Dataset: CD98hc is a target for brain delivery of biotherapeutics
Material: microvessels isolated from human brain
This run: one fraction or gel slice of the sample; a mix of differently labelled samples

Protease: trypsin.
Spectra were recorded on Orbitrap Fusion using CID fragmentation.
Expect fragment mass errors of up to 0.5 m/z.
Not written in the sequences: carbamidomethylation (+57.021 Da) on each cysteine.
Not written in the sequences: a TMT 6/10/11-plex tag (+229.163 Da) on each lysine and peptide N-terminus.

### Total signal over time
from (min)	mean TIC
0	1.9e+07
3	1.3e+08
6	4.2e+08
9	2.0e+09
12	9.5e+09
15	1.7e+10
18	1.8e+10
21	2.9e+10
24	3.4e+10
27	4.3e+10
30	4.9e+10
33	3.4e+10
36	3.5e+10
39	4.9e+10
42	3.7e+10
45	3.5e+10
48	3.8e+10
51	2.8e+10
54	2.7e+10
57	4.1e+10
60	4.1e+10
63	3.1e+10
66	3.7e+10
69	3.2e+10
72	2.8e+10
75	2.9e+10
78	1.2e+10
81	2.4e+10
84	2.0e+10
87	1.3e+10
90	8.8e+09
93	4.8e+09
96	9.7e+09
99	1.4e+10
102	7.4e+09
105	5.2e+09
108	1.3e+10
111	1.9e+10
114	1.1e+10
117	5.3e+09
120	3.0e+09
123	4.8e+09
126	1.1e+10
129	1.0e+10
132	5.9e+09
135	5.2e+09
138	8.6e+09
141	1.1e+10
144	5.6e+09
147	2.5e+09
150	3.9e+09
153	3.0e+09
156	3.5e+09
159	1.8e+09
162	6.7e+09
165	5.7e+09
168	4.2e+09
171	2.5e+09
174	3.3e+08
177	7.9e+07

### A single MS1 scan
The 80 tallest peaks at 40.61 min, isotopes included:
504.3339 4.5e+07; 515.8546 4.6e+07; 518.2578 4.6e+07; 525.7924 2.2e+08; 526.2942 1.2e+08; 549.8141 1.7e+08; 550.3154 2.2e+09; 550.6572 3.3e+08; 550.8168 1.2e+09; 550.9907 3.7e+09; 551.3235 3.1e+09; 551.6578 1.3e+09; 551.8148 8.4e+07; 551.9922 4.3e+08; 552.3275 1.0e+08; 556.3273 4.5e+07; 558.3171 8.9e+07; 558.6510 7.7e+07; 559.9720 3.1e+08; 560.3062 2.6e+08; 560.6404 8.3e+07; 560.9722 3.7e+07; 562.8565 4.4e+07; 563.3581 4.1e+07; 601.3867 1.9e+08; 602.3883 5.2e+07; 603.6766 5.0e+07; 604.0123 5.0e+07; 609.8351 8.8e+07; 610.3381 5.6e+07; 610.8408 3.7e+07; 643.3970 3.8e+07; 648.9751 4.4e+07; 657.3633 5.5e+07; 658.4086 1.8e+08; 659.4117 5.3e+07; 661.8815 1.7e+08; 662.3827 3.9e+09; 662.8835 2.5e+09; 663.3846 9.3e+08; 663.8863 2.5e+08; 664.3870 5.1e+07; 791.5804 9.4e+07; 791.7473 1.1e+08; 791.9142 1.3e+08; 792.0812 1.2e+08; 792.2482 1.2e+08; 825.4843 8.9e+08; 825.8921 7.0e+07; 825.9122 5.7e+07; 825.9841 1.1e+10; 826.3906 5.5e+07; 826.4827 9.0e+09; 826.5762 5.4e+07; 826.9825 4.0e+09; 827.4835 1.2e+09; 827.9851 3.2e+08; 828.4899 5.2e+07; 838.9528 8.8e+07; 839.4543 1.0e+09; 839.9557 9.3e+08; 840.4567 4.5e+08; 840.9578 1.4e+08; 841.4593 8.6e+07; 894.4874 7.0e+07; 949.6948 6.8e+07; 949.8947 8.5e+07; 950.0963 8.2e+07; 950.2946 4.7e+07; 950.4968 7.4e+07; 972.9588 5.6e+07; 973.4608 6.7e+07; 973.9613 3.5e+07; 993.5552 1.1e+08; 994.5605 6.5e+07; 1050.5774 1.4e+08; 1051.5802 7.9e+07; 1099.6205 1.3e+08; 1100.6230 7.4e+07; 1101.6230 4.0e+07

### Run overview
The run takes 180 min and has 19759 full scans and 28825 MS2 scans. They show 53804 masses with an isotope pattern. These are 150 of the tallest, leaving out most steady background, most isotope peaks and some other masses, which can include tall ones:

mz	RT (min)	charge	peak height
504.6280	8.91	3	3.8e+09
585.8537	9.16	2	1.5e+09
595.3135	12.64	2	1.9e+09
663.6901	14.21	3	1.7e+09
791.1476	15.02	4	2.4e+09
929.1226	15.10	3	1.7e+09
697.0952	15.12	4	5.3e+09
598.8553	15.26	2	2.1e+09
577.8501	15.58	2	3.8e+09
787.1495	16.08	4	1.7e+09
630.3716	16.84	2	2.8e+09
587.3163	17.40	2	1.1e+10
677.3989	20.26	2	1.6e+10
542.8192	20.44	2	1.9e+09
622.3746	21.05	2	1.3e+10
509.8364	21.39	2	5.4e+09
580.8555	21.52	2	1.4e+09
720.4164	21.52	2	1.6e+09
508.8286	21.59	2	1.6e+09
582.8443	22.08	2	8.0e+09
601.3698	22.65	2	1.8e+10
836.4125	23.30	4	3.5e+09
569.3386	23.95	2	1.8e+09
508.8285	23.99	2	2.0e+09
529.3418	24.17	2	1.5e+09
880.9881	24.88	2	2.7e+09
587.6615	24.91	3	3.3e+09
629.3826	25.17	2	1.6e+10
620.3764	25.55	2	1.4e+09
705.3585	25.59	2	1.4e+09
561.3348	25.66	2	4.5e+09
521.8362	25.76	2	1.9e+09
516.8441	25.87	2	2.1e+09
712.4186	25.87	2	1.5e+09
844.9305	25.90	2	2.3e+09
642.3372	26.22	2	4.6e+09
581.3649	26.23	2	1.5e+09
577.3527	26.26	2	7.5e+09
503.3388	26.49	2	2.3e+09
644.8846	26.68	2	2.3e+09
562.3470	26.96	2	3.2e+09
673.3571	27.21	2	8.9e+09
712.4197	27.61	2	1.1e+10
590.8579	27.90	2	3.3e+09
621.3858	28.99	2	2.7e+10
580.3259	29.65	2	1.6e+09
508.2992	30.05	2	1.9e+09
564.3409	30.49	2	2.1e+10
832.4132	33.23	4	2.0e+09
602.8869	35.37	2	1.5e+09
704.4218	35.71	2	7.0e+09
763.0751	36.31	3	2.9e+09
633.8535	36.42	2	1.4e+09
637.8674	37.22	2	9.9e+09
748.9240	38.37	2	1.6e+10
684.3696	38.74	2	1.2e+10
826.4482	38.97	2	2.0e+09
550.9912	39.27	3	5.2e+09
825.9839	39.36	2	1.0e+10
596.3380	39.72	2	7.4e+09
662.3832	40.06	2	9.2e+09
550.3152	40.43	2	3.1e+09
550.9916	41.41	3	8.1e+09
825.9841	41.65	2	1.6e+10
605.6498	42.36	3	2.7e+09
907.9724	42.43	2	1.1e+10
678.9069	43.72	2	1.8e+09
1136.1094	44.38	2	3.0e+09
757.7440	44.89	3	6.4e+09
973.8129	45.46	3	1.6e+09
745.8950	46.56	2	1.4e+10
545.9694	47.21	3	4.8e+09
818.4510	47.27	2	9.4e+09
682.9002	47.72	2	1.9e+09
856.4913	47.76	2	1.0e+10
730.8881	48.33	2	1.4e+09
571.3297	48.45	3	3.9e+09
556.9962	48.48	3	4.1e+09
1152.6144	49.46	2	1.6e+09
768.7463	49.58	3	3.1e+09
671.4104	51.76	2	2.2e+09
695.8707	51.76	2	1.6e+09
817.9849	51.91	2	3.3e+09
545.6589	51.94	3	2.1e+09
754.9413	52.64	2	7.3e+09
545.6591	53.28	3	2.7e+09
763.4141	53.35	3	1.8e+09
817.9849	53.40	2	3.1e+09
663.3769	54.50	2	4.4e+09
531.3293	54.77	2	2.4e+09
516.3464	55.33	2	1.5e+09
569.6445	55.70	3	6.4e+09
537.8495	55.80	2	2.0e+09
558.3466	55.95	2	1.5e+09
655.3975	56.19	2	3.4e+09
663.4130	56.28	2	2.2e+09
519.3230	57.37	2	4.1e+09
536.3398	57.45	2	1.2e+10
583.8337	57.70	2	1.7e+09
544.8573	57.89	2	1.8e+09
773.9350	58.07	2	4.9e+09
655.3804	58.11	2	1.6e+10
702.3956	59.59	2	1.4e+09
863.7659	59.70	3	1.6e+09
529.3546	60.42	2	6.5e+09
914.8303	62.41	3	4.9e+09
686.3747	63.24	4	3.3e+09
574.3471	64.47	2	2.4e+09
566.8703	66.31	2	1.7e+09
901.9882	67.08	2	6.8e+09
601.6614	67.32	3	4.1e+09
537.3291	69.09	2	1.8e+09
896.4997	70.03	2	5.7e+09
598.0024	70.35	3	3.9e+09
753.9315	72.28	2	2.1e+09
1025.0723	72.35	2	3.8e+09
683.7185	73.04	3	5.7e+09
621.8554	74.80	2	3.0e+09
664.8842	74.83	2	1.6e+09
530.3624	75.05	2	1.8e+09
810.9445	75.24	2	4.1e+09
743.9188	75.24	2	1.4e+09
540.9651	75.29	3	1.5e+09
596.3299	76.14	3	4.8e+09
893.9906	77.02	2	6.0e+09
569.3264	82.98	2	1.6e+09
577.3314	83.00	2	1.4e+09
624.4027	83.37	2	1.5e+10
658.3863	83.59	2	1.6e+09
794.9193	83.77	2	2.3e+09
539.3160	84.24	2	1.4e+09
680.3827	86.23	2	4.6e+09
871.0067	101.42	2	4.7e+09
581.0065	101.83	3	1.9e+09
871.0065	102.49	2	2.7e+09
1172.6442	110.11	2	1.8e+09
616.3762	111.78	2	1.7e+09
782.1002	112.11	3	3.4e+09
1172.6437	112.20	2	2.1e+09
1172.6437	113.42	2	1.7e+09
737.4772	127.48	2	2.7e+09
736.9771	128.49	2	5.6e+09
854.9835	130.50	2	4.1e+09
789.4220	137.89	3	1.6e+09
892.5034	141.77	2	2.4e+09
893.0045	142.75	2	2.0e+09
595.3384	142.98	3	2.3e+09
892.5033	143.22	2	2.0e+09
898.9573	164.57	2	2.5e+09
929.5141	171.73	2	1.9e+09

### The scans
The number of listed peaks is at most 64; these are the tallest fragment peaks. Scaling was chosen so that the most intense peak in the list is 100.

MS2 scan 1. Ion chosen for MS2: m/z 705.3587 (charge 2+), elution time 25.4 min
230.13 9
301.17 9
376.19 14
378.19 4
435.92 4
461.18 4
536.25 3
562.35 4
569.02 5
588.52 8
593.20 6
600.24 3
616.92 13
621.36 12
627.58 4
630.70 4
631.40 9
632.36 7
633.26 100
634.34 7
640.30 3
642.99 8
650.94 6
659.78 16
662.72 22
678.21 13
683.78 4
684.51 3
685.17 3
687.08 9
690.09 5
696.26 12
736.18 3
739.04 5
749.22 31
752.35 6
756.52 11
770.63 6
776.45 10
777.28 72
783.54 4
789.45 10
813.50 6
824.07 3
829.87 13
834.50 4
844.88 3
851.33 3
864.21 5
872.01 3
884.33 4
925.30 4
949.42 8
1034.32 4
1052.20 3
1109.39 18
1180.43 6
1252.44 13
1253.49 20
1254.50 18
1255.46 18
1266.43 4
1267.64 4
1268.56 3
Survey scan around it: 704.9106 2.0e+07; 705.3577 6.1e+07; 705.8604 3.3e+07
Candidates, best first:
* ACCGVPCK: high, 99%
Peak annotations: 376.19 y1, 536.25 y2, 633.26 y3, 789.45 y5, 949.42 y6, 1109.39 y7, 301.17 b1, 461.18 b2, 621.36 b3, 678.21 b4, 777.28 b5, 1034.32 b7, 593.20 a3, 696.26 p-H2O^2+, 634.34 y3 13C

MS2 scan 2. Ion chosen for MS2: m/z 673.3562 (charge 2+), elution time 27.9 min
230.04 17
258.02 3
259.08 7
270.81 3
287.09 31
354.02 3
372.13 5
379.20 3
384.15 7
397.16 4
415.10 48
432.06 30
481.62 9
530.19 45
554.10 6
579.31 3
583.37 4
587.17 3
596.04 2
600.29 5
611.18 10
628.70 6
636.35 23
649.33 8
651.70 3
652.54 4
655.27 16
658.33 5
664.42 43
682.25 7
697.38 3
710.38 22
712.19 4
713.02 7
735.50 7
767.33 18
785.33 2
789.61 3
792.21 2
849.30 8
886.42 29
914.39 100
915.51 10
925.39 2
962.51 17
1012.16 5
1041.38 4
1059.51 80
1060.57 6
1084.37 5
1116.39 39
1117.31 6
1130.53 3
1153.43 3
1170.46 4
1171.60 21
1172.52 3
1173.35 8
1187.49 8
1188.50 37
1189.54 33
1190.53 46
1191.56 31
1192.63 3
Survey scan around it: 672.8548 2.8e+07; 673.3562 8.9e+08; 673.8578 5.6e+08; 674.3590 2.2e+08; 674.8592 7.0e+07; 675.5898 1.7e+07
Candidates, best first:
* GPP(ox)GGVGFP(ox)GSR: medium, 75%
Peak annotations: 432.06 y4, 579.31 y5, 636.35 y6, 792.21 y8, 849.30 y9, 962.51 y10, 481.62 y10^2+, 1059.51 y11, 530.19 y11^2+, 287.09 b1, 384.15 b2, 554.10 b4, 611.18 b5, 710.38 b6, 767.33 b7, 914.39 b8, 1084.37 b10, 1171.60 b11, 415.10 y4-NH3, 1041.38 y11-H2O, 1153.43 b11-H2O, 259.08 a1, 583.37 a5, 886.42 a8, 664.42 p-H2O^2+, 915.51 b8 13C, 1060.57 y11 13C, 1172.52 b11 13C

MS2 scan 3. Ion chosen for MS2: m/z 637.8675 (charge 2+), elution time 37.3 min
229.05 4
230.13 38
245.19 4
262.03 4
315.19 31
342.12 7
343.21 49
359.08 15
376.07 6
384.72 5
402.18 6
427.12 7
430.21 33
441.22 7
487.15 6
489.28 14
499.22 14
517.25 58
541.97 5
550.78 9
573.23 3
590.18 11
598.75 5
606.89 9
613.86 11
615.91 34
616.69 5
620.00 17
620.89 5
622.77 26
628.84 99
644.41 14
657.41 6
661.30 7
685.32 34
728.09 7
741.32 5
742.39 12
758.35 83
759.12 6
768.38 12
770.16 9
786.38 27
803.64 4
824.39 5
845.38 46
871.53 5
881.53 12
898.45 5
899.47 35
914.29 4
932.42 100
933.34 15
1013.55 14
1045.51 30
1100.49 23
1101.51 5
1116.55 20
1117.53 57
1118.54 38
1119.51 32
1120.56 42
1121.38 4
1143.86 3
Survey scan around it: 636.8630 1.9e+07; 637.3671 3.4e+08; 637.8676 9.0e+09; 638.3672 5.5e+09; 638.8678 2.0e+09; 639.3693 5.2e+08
Candidates, best first:
* LSSPATLNSR: high, 99%
Peak annotations: 262.03 y2, 376.07 y3, 590.18 y5, 661.30 y6, 758.35 y7, 845.38 y8, 932.42 y9, 343.21 b1, 430.21 b2, 517.25 b3, 685.32 b5, 786.38 b6, 899.47 b7, 1013.55 b8, 1100.49 b9, 359.08 y3-NH3, 573.23 y5-NH3, 741.32 y7-NH3, 499.22 b3-H2O, 768.38 b6-H2O, 881.53 b7-H2O, 315.19 a1, 402.18 a2, 657.41 a5, 871.53 a7, 489.28 a3 or y4, 628.84 p-H2O^2+, 933.34 y9 13C, 1101.51 b9 13C

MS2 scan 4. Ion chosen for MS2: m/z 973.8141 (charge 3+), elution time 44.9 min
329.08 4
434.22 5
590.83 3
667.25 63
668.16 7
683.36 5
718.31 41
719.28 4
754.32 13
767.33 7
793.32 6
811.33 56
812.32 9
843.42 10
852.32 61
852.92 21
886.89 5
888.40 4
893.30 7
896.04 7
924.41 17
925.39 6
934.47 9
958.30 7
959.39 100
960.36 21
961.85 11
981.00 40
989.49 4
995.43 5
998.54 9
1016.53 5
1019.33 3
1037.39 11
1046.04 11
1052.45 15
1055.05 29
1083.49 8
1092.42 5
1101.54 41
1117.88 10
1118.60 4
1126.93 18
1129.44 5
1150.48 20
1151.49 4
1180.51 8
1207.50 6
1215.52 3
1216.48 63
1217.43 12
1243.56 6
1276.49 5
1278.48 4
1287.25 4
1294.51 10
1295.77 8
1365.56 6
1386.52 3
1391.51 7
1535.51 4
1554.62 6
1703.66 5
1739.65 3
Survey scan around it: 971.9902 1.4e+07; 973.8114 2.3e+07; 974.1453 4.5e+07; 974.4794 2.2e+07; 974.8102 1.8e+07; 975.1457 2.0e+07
Candidates, best first:
* GFP(ox)GNP(ox)GAP(ox)GSP(ox)GPAGQQGAIGSP(ox)GPAGPR: medium, 65%
Peak annotations: 329.08 y3, 667.25 y7, 754.32 y8, 811.33 y9, 924.41 y10, 995.43 y11, 1052.45 y12, 1180.51 y13, 590.83 y13^2+, 1365.56 y15, 683.36 y15^2+, 767.33 y17^2+, 1703.66 y19, 852.32 y19^2+, 896.04 y20^2+, 981.00 y22^2+, 1016.53 y23^2+, 1101.54 y25^2+, 1243.56 y28^2+, 434.22 b2, 718.31 b5, 888.40 b7, 959.39 b8, 1129.44 b10, 1216.48 b11, 1386.52 b13, 1554.62 b15, 1739.65 b17, 934.47 b18^2+, 998.54 b20^2+, 1055.05 b21^2+, 1083.49 b22^2+, 1126.93 b23^2+, 793.32 y9-H2O, 843.42 y19-H2O^2+, 886.89 y20-H2O^2+, 1092.42 y25-H2O^2+, 989.49 b20-H2O^2+, 1046.04 b21-H2O^2+, 1117.88 b23-H2O^2+, 1287.25 b27-H2O^2+, 668.16 y7 13C, 719.28 b5 13C, 812.32 y9 13C, 960.36 b8 13C, 1217.43 b11 13C

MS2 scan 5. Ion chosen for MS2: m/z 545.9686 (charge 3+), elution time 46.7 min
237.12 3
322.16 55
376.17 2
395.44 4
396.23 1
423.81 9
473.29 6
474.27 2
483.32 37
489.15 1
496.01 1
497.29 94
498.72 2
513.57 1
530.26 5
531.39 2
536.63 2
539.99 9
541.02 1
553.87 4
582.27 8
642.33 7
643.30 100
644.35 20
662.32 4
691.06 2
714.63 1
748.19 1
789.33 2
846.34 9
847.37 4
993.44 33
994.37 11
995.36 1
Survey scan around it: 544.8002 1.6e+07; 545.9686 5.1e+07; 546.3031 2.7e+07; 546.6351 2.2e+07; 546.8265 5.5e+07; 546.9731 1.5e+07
Candidates, best first:
* GQAGVM(ox)GFP(ox)GPK: fairly high, 90%
Peak annotations: 376.17 y1, 473.29 y2, 237.12 y2^2+, 530.26 y3, 643.30 y4, 322.16 y4^2+, 642.33 b5, 789.33 b6, 846.34 b7, 423.81 b7^2+, 993.44 b8, 497.29 b8^2+, 553.87 b9^2+, 582.27 b10^2+, 539.99 p-H2O^3+, 474.27 y2 13C, 531.39 y3 13C, 644.35 y4 13C

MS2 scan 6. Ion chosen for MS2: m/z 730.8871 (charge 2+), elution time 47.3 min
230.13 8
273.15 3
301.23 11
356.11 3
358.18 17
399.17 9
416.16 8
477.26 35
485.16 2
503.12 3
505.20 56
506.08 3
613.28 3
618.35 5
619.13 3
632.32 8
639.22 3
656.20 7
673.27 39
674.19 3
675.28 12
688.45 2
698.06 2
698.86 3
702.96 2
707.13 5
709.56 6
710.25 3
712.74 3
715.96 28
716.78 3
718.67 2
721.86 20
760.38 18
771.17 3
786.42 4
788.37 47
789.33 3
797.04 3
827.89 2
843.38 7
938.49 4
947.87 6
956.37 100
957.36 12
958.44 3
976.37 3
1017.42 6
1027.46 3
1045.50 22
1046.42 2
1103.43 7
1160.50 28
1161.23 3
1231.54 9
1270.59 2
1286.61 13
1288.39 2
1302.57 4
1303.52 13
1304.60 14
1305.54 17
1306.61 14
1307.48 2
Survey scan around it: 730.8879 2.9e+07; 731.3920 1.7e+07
Candidates, best first:
* AGFP(ox)GLP(ox)GSP(ox)GAR: medium, 75%
Peak annotations: 416.16 y4, 503.12 y5, 673.27 y7, 786.42 y8, 843.38 y9, 956.37 y10, 1103.43 y11, 1160.50 y12, 301.23 b1, 358.18 b2, 505.20 b3, 618.35 b4, 675.28 b5, 788.37 b6, 958.44 b8, 1045.50 b9, 1286.61 b12, 399.17 y4-NH3, 485.16 y5-H2O, 656.20 y7-NH3, 938.49 y10-H2O, 1027.46 b9-H2O, 273.15 a1, 477.26 a3, 760.38 a6, 721.86 p-H2O^2+, 506.08 b3 13C, 674.19 y7 13C, 789.33 b6 13C, 957.36 y10 13C, 1046.42 b9 13C

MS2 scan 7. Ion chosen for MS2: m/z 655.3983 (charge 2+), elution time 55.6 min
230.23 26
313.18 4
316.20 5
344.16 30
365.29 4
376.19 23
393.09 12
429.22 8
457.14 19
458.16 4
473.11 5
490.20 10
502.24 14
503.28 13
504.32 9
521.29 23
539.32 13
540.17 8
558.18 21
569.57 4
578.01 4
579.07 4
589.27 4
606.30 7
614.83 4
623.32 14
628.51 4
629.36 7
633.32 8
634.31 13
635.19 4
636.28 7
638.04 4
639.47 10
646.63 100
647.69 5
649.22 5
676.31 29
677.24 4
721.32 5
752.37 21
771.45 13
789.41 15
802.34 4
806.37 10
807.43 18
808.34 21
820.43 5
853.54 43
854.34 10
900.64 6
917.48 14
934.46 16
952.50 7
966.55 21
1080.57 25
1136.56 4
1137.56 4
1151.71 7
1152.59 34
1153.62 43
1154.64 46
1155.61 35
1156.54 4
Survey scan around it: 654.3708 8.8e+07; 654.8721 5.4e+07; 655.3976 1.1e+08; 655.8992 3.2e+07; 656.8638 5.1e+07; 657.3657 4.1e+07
Candidates, best first:
* YQISVNK: high, 99%
Peak annotations: 376.19 y1, 490.20 y2, 589.27 y3, 676.31 y4, 789.41 y5, 917.48 y6, 393.09 b1, 521.29 b2, 634.31 b3, 721.32 b4, 820.43 b5, 934.46 b6, 771.45 y5-H2O, 802.34 b5-H2O, 365.29 a1, 606.30 a3, 646.63 p-H2O^2+, 635.19 b3 13C, 677.24 y4 13C

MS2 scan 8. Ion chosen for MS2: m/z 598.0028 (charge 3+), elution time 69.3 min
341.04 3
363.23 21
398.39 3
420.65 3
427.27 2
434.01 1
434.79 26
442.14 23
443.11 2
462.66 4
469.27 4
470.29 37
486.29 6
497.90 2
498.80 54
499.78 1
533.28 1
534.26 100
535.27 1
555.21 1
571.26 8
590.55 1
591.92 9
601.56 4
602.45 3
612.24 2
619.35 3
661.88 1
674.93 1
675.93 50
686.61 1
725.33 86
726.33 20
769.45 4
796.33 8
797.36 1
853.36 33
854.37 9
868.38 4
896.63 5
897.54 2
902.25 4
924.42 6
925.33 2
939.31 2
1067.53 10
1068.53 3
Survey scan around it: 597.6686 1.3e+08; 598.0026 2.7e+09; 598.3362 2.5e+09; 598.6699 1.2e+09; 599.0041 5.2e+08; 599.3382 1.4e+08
Candidates, best first:
* GAAGLP(ox)GVAGAP(ox)GLP(ox)GPR: medium, 65%
Peak annotations: 442.14 y4, 612.24 y6, 725.33 y7, 363.23 y7^2+, 796.33 y8, 853.36 y9, 924.42 y10, 462.66 y10^2+, 486.29 b4, 769.45 b7, 868.38 b8, 434.79 b8^2+, 470.29 b9^2+, 498.80 b10^2+, 1067.53 b11, 534.26 b11^2+, 619.35 b13^2+, 675.93 b14^2+, 571.26 a5, 591.92 p-H2O^3+, 443.11 y4 13C, 726.33 y7 13C, 797.36 y8 13C, 854.37 y9 13C, 925.33 y10 13C, 1068.53 b11 13C

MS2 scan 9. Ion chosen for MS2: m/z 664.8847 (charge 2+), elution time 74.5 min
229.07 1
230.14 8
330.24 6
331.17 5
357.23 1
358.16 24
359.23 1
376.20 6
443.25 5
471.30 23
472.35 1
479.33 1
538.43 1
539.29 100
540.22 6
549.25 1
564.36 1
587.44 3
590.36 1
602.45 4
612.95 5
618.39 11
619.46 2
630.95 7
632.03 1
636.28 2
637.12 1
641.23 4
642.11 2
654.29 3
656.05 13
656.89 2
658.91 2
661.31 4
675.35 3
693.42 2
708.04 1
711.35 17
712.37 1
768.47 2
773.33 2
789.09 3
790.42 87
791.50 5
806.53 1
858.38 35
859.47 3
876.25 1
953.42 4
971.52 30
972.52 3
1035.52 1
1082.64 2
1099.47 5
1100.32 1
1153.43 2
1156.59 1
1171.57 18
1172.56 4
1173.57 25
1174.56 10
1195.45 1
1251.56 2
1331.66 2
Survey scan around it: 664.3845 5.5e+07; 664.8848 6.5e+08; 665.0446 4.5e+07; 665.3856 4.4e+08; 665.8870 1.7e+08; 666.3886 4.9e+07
Candidates, best first:
* QIFGDYK: high, 99%
Peak annotations: 376.20 y1, 539.29 y2, 654.29 y3, 711.35 y4, 858.38 y5, 971.52 y6, 358.16 b1, 471.30 b2, 618.39 b3, 675.35 b4, 790.42 b5, 953.42 b6, 636.28 y3-H2O, 693.42 y4-H2O, 330.24 a1, 443.25 a2, 656.05 p-H2O^2+, 472.35 b2 13C, 540.22 y2 13C, 619.46 b3 13C, 637.12 y3-H2O 13C, 712.37 y4 13C, 791.50 b5 13C, 859.47 y5 13C, 972.52 y6 13C

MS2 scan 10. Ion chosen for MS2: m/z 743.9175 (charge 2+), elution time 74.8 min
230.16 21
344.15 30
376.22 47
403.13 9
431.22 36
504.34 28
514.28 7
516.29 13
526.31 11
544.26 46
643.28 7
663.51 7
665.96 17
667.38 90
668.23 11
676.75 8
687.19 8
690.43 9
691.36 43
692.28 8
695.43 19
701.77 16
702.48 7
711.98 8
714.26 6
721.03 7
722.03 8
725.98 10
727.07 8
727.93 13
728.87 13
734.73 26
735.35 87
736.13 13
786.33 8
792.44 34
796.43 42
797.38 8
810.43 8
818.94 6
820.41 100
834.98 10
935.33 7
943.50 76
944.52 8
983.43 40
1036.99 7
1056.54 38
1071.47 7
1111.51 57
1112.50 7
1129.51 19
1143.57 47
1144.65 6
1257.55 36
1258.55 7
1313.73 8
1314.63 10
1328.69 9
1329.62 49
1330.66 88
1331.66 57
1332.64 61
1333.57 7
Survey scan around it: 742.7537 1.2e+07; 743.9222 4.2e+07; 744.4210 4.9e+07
Candidates, best first:
* NSLFEYQK: high, 99%
Peak annotations: 376.22 y1, 504.34 y2, 667.38 y3, 796.43 y4, 943.50 y5, 1056.54 y6, 1143.57 y7, 344.15 b1, 431.22 b2, 544.26 b3, 691.36 b4, 820.41 b5, 983.43 b6, 1111.51 b7, 526.31 b3-H2O, 403.13 a2, 516.29 a3, 663.51 a4, 735.35 p-H2O^2+, 668.23 y3 13C, 692.28 b4 13C, 797.38 y4 13C, 944.52 y5 13C, 1112.50 b7 13C, 1144.65 y7 13C

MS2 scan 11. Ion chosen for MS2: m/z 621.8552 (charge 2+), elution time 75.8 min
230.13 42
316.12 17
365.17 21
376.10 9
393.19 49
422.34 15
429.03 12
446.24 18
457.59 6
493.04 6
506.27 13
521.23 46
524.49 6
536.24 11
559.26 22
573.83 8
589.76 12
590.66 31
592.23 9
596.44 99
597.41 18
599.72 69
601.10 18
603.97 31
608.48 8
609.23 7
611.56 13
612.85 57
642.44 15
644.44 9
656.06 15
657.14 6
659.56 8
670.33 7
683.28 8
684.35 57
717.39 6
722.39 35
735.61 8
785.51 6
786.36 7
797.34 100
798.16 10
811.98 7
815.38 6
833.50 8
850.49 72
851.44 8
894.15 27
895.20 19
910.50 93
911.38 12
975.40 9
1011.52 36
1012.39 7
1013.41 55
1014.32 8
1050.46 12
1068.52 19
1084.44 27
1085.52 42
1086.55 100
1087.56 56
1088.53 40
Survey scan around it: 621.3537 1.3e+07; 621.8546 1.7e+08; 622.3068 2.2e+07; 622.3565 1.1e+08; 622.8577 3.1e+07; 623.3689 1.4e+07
Candidates, best first:
* YQYLLTGR: high, 99%
Peak annotations: 446.24 y4, 559.26 y5, 722.39 y6, 850.49 y7, 393.19 b1, 521.23 b2, 684.35 b3, 797.34 b4, 910.50 b5, 1011.52 b6, 1068.52 b7, 316.12 y3-NH3, 833.50 y7-NH3, 1050.46 b7-H2O, 365.17 a1, 612.85 p-H2O^2+, 798.16 b4 13C, 851.44 y7 13C, 911.38 b5 13C, 1012.39 b6 13C

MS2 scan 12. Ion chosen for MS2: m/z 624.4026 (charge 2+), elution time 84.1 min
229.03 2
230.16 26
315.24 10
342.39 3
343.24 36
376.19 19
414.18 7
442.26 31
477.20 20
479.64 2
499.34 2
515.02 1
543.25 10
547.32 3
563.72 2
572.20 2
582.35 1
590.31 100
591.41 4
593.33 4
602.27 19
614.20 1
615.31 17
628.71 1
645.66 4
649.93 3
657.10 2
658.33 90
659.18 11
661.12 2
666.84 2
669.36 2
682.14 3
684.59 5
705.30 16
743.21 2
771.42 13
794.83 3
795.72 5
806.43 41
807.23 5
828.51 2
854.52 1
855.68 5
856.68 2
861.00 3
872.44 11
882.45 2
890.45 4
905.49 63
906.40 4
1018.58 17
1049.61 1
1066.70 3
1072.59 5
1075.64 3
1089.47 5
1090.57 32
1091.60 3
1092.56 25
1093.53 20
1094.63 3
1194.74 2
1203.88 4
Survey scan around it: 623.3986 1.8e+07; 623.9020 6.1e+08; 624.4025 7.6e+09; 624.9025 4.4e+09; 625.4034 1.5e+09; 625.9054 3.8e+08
Candidates, best first:
* LVTDLTK: high, 99%
Peak annotations: 376.19 y1, 477.20 y2, 590.31 y3, 705.30 y4, 806.43 y5, 905.49 y6, 343.24 b1, 442.26 b2, 543.25 b3, 658.33 b4, 771.42 b5, 872.44 b6, 315.24 a1, 414.18 a2, 615.31 p-H2O^2+, 591.41 y3 13C, 659.18 b4 13C, 906.40 y6 13C

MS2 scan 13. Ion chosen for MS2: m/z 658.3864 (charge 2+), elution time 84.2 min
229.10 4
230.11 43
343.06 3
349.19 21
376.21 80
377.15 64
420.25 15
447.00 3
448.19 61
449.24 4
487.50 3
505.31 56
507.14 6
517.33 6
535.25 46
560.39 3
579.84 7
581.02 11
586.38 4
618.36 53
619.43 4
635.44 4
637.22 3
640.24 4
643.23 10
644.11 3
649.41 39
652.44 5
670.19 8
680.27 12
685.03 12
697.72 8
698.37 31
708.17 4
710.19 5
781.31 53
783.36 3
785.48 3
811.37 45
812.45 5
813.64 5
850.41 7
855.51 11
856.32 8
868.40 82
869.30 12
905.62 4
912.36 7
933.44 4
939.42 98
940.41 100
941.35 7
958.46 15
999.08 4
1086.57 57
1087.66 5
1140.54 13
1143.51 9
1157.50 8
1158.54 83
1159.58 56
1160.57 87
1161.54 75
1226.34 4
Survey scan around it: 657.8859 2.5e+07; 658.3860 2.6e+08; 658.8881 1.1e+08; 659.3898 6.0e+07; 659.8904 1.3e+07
Candidates, best first:
* FASYIEK: high, 99%
Peak annotations: 376.21 y1, 505.31 y2, 618.36 y3, 781.31 y4, 868.40 y5, 939.42 y6, 448.19 b2, 535.25 b3, 698.37 b4, 811.37 b5, 940.41 b6, 850.41 y5-H2O, 517.33 b3-H2O, 680.27 b4-H2O, 349.19 a1, 420.25 a2, 783.36 a5, 649.41 p-H2O^2+, 449.24 b2 13C, 619.43 y3 13C, 812.45 b5 13C, 869.30 y5 13C, 941.35 b6 13C

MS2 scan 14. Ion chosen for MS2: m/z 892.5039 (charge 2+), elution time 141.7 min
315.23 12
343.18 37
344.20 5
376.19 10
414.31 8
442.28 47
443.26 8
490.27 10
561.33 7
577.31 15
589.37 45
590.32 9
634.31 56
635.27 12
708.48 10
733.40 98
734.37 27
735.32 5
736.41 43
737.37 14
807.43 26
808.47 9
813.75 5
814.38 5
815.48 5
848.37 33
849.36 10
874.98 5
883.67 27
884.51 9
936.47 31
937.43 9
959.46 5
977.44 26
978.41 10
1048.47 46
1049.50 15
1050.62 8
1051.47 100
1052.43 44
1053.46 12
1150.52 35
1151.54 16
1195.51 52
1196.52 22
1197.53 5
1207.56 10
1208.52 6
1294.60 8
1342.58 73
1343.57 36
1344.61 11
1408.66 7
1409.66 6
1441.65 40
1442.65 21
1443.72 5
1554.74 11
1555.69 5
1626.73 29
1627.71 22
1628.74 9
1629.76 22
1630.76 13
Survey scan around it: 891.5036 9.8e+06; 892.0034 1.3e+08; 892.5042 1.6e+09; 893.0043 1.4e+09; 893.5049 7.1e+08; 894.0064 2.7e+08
Candidates, best first:
* LVFFAEDVGSNK: high, 99%
Peak annotations: 376.19 y1, 490.27 y2, 577.31 y3, 634.31 y4, 733.40 y5, 848.37 y6, 977.44 y7, 1048.47 y8, 1195.51 y9, 1342.58 y10, 1441.65 y11, 343.18 b1, 442.28 b2, 589.37 b3, 736.41 b4, 807.43 b5, 936.47 b6, 1051.47 b7, 1150.52 b8, 1207.56 b9, 1294.60 b10, 1408.66 b11, 959.46 y7-H2O, 315.23 a1, 414.31 a2, 561.33 a3, 708.48 a4, 883.67 p-H2O^2+, 443.26 b2 13C, 590.32 b3 13C, 635.27 y4 13C, 734.37 y5 13C, 737.37 b4 13C, 808.47 b5 13C, 849.36 y6 13C, 937.43 b6 13C, 978.41 y7 13C, 1049.50 y8 13C, 1052.43 b7 13C, 1151.54 b8 13C, 1196.52 y9 13C, 1208.52 b9 13C, 1343.57 y10 13C, 1409.66 b11 13C, 1442.65 y11 13C

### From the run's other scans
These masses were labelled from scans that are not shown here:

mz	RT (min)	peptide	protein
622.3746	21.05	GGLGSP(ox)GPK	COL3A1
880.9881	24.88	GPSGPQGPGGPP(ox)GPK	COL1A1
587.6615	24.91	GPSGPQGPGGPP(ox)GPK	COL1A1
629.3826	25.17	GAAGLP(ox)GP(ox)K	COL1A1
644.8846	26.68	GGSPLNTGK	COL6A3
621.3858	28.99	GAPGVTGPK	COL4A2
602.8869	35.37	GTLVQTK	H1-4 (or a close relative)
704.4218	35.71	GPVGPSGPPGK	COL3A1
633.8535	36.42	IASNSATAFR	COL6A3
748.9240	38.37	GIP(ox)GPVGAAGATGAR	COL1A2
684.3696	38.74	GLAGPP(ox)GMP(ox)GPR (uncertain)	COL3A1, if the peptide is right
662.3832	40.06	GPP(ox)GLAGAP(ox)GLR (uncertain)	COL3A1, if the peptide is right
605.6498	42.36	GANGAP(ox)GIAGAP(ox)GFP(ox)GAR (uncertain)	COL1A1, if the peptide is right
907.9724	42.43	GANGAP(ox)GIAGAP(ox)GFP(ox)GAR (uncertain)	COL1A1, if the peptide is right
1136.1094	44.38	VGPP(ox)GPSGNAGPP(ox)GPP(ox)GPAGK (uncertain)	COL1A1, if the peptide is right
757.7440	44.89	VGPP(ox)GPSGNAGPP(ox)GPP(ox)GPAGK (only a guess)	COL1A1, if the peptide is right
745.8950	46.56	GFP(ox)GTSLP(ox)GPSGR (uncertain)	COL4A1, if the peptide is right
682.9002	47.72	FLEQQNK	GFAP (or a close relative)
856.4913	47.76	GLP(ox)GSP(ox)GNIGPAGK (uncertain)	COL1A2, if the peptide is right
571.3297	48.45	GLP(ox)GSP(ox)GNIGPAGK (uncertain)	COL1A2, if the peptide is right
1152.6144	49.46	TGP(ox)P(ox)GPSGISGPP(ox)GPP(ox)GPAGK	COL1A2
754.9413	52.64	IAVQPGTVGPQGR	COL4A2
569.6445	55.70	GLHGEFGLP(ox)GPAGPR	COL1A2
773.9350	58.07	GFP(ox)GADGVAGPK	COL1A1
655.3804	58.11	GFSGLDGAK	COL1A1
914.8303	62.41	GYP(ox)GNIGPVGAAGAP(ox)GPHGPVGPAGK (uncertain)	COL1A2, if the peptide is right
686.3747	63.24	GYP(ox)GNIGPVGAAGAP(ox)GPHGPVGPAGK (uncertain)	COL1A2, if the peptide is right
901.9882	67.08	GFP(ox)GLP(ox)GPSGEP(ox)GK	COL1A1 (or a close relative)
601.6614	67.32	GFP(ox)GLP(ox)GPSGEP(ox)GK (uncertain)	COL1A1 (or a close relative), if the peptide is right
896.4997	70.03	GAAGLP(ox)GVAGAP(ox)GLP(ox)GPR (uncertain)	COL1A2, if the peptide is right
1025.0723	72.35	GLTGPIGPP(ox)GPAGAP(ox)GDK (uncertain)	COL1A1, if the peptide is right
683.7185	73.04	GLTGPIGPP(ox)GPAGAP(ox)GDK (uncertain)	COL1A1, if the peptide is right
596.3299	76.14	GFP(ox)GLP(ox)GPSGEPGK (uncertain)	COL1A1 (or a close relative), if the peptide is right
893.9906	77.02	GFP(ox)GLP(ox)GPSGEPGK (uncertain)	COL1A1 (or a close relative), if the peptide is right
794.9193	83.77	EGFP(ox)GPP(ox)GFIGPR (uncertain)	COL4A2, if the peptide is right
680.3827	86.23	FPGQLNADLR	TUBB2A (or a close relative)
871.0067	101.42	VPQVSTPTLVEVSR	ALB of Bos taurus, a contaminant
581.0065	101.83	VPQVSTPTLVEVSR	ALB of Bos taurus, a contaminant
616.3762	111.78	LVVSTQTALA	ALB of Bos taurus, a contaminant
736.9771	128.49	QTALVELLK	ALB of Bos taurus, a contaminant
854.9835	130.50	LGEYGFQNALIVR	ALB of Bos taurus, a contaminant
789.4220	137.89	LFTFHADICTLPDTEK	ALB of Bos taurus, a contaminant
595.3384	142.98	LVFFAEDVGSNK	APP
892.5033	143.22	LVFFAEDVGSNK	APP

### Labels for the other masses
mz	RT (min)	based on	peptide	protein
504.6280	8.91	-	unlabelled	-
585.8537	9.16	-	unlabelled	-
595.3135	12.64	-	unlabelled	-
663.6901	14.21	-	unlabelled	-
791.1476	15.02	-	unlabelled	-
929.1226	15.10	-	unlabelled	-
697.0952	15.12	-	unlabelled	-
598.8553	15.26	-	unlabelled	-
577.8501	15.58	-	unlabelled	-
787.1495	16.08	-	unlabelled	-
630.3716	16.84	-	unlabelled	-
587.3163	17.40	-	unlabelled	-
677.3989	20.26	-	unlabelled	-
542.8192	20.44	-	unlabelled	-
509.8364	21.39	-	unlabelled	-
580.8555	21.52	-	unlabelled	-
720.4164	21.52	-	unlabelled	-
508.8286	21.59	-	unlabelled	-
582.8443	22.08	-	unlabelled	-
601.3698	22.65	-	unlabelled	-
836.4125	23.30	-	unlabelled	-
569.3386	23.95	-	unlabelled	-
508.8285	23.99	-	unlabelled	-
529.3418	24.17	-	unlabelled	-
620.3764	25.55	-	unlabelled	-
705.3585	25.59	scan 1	ACCGVPCK	COL6A3
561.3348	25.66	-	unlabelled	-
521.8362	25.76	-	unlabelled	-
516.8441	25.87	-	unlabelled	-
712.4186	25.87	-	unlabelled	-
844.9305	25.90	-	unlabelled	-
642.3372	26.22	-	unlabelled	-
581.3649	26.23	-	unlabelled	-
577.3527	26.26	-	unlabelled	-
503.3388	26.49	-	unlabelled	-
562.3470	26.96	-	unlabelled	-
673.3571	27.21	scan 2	GPP(ox)GGVGFP(ox)GSR (uncertain)	COL4A1, if the peptide is right
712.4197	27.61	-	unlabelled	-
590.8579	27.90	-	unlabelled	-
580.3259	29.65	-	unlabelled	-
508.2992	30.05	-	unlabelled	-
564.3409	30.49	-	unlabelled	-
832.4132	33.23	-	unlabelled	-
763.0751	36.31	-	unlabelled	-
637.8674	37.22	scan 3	LSSPATLNSR	Trypsin (P00761) of Sus scrofa, a contaminant
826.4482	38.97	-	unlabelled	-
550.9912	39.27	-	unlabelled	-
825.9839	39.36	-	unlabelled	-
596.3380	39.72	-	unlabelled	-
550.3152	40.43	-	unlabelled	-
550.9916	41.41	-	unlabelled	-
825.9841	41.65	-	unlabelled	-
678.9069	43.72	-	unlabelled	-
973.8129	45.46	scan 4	GFP(ox)GNP(ox)GAP(ox)GSP(ox)GPAGQQGAIGSP(ox)GPAGPR (uncertain)	COL3A1, if the peptide is right
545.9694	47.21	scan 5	GQAGVM(ox)GFP(ox)GPK	COL1A1
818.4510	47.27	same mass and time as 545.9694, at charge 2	GQAGVM(ox)GFP(ox)GPK	COL1A1
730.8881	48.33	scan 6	AGFP(ox)GLP(ox)GSP(ox)GAR (uncertain)	COL4A2, if the peptide is right
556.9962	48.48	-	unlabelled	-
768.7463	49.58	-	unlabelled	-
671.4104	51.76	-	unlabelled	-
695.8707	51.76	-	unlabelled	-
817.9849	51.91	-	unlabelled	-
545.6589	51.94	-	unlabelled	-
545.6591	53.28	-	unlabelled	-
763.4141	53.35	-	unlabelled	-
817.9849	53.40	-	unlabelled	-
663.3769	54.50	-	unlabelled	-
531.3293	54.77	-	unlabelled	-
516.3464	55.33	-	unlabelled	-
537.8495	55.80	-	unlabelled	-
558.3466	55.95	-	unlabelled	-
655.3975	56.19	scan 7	YQISVNK	FGB
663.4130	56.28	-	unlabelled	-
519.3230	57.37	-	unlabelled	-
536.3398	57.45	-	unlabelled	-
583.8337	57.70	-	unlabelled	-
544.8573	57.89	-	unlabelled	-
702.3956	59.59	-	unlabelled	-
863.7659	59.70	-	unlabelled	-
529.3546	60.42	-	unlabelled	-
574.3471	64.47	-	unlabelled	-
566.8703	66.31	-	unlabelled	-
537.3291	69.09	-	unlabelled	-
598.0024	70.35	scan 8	GAAGLP(ox)GVAGAP(ox)GLP(ox)GPR (uncertain)	COL1A2, if the peptide is right
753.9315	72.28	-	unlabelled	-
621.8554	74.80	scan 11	YQYLLTGR	TIMP3
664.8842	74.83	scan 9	QIFGDYK	PLP1
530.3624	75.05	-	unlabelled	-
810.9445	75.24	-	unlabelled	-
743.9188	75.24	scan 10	NSLFEYQK	FGA
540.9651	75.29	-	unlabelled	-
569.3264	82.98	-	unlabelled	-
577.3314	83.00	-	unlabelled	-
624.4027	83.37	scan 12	LVTDLTK	ALB of Bos taurus, a contaminant
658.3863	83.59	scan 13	FASYIEK	GFAP
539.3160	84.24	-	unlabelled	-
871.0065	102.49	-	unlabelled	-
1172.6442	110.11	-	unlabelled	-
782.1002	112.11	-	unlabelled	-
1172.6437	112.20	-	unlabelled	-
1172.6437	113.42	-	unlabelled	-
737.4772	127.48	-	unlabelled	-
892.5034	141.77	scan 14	LVFFAEDVGSNK	APP
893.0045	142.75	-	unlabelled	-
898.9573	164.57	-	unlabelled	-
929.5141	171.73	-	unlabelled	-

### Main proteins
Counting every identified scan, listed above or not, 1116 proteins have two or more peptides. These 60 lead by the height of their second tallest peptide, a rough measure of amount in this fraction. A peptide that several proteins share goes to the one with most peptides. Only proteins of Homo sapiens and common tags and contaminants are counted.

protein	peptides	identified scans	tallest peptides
Collagen alpha-1(I) chain (COL1A1, P02452)	39	180	1.6e+10 1.6e+10 1.1e+10
Collagen alpha-1(III) chain (COL3A1, P02461)	27	66	1.3e+10 1.2e+10 9.2e+09
Collagen alpha-2(I) chain (COL1A2, P08123)	34	118	1.6e+10 1.0e+10 6.4e+09
Collagen alpha-1(IV) chain (COL4A1, P02462)	15	46	1.4e+10 8.9e+09 6.0e+08
Collagen alpha-2(IV) chain (COL4A2, P08572)	30	88	2.7e+10 7.3e+09 2.3e+09
Albumin (ALB, P02769, Bos taurus), a common contaminant	57	308	1.5e+10 5.6e+09 4.7e+09
Actin, cytoplasmic 1 (ACTB, P60709) (or a close relative)	20	78	1.7e+09 1.6e+09 1.3e+09
Glial fibrillary acidic protein (GFAP, P14136)	9	16	1.9e+09 1.6e+09 2.2e+08
Histone H1.4 (H1-4, P10412) (or a close relative)	3	4	2.1e+09 1.5e+09 1.7e+08
Collagen alpha-3(VI) chain (COL6A3, P12111)	38	62	2.3e+09 1.4e+09 1.4e+09
Tubulin beta-2A chain (TUBB2A, Q13885)	31	58	4.6e+09 1.4e+09 6.5e+08
Tubulin alpha-1B chain (TUBA1B, P68363) (or a close relative)	31	61	3.0e+09 1.3e+09 9.3e+08
Fibrinogen alpha chain (FGA, P02671)	9	14	1.4e+09 1.3e+09 1.4e+08
Myosin-9 (MYH9, P35579)	29	49	1.2e+09 1.0e+09 9.8e+08
Metalloproteinase inhibitor 3 (TIMP3, P35625)	9	21	3.0e+09 1.0e+09 9.7e+08
Laminin subunit alpha-2 (LAMA2, P24043)	60	98	7.3e+08 6.1e+08 4.0e+08
Trypsin (P00761, Sus scrofa), a common contaminant	4	33	9.9e+09 5.7e+08 1.8e+07
Myelin proteolipid protein (PLP1, P60201)	8	11	1.6e+09 5.6e+08 1.1e+08
Biglycan (BGN, P21810)	8	19	8.7e+08 5.1e+08 1.7e+07
Fibrillin-1 (FBN1, P35555)	39	64	1.0e+09 5.0e+08 4.6e+08
Basement membrane-specific heparan sulfate proteoglycan core protein (HSPG2, P98160)	79	133	8.1e+08 4.8e+08 4.8e+08
Spectrin beta chain, non-erythrocytic 1 (SPTBN1, Q01082)	26	38	5.1e+08 4.6e+08 2.8e+08
Collagen alpha-1(V) chain (COL5A1, P20908)	4	8	6.5e+08 4.3e+08 8.4e+07
Myelin basic protein (MBP, P02686)	10	18	6.5e+08 4.1e+08 3.7e+08
SPARC-like protein 1 (SPARCL1, Q14515)	10	16	4.1e+08 3.8e+08 8.3e+07
ATP synthase F(1) complex subunit beta, mitochondrial (ATP5F1B, P06576)	11	16	4.3e+08 3.7e+08 1.3e+08
Keratin, type II cytoskeletal 2 epidermal (KRT2, P35908), a common contaminant	11	15	5.3e+08 3.7e+08 1.8e+08
Collagen alpha-1(XII) chain (COL12A1, Q99715)	26	39	3.8e+08 3.6e+08 8.3e+07
Nidogen-1 (NID1, P14543)	23	43	1.1e+09 3.5e+08 3.4e+08
Laminin subunit gamma-1 (LAMC1, P11047)	23	38	6.7e+08 3.3e+08 2.9e+08
Dihydropyrimidinase-related protein 2 (DPYSL2, Q16555)	6	13	4.4e+08 3.3e+08 2.3e+08
Laminin subunit beta-2 (LAMB2, P55268)	29	45	7.6e+08 3.1e+08 1.3e+08
Filamin-A (FLNA, P21333)	29	45	5.7e+08 3.1e+08 2.6e+08
Unconventional myosin-Ib (MYO1B, O43795)	19	26	3.7e+08 3.0e+08 1.4e+08
S-adenosylhomocysteine hydrolase-like protein 1 (AHCYL1, O43865)	4	7	3.6e+08 3.0e+08 2.7e+07
Spectrin alpha chain, non-erythrocytic 1 (SPTAN1, Q13813)	22	29	3.5e+08 2.9e+08 2.9e+08
Prelamin-A/C (LMNA, P02545)	8	8	5.0e+08 2.9e+08 8.1e+07
Clathrin heavy chain 1 (CLTC, Q00610)	23	35	4.8e+08 2.8e+08 1.0e+08
Collagen alpha-3(IV) chain (COL4A3, Q01955)	4	6	3.2e+08 2.8e+08 7.9e+07
Laminin subunit alpha-5 (LAMA5, O15230)	31	51	4.9e+08 2.7e+08 2.5e+08
Agrin (AGRN, O00468)	24	35	4.1e+08 2.7e+08 2.4e+08
Fibronectin (FN1, P02751)	32	47	7.0e+08 2.6e+08 2.4e+08
Tubulointerstitial nephritis antigen-like (TINAGL1, Q9GZM7)	18	36	6.0e+08 2.6e+08 6.9e+07
Unconventional myosin-Ic (MYO1C, O00159)	16	22	4.2e+08 2.6e+08 1.4e+08
Poly(rC)-binding protein 1 (PCBP1, Q15365)	4	9	4.7e+08 2.6e+08 7.4e+07
Fibrinogen beta chain (FGB, P02675)	16	30	3.4e+09 2.5e+08 7.7e+07
Synapsin-1 (SYN1, P17600)	12	27	5.5e+08 2.5e+08 1.8e+08
Glyceraldehyde-3-phosphate dehydrogenase (GAPDH, P04406)	9	19	3.8e+08 2.5e+08 6.7e+07
Gelsolin (GSN, P06396)	11	18	3.0e+08 2.5e+08 5.8e+07
ADP/ATP translocase 2 (SLC25A5, P05141)	10	14	2.9e+08 2.5e+08 1.8e+08
Sodium/potassium-transporting ATPase subunit alpha-2 (ATP1A2, P50993)	9	12	7.5e+08 2.5e+08 1.4e+08
Complement C4-B (C4B, P0C0L5)	8	10	2.4e+08 2.2e+08 4.2e+07
Amine oxidase [flavin-containing] A (MAOA, P21397)	6	8	2.6e+08 2.2e+08 1.6e+08
Sulfide:quinone oxidoreductase, mitochondrial (SQOR, Q9Y6N5)	4	6	2.3e+08 2.2e+08 2.9e+07
Protein disulfide-isomerase A3 (PDIA3, P30101)	9	18	2.4e+08 2.1e+08 1.2e+08
Fibrinogen gamma chain (FGG, P02679)	16	44	6.4e+08 2.0e+08 1.5e+08
Heat shock cognate 71 kDa protein (HSPA8, P11142)	12	23	2.2e+08 2.0e+08 1.9e+08
Elastin (ELN, P15502)	12	17	6.2e+08 2.0e+08 1.8e+08
Myosin-11 (MYH11, P35749)	12	16	2.9e+08 1.9e+08 1.1e+08
Integrin beta-1 (ITGB1, P05556)	8	14	4.6e+08 1.9e+08 9.0e+07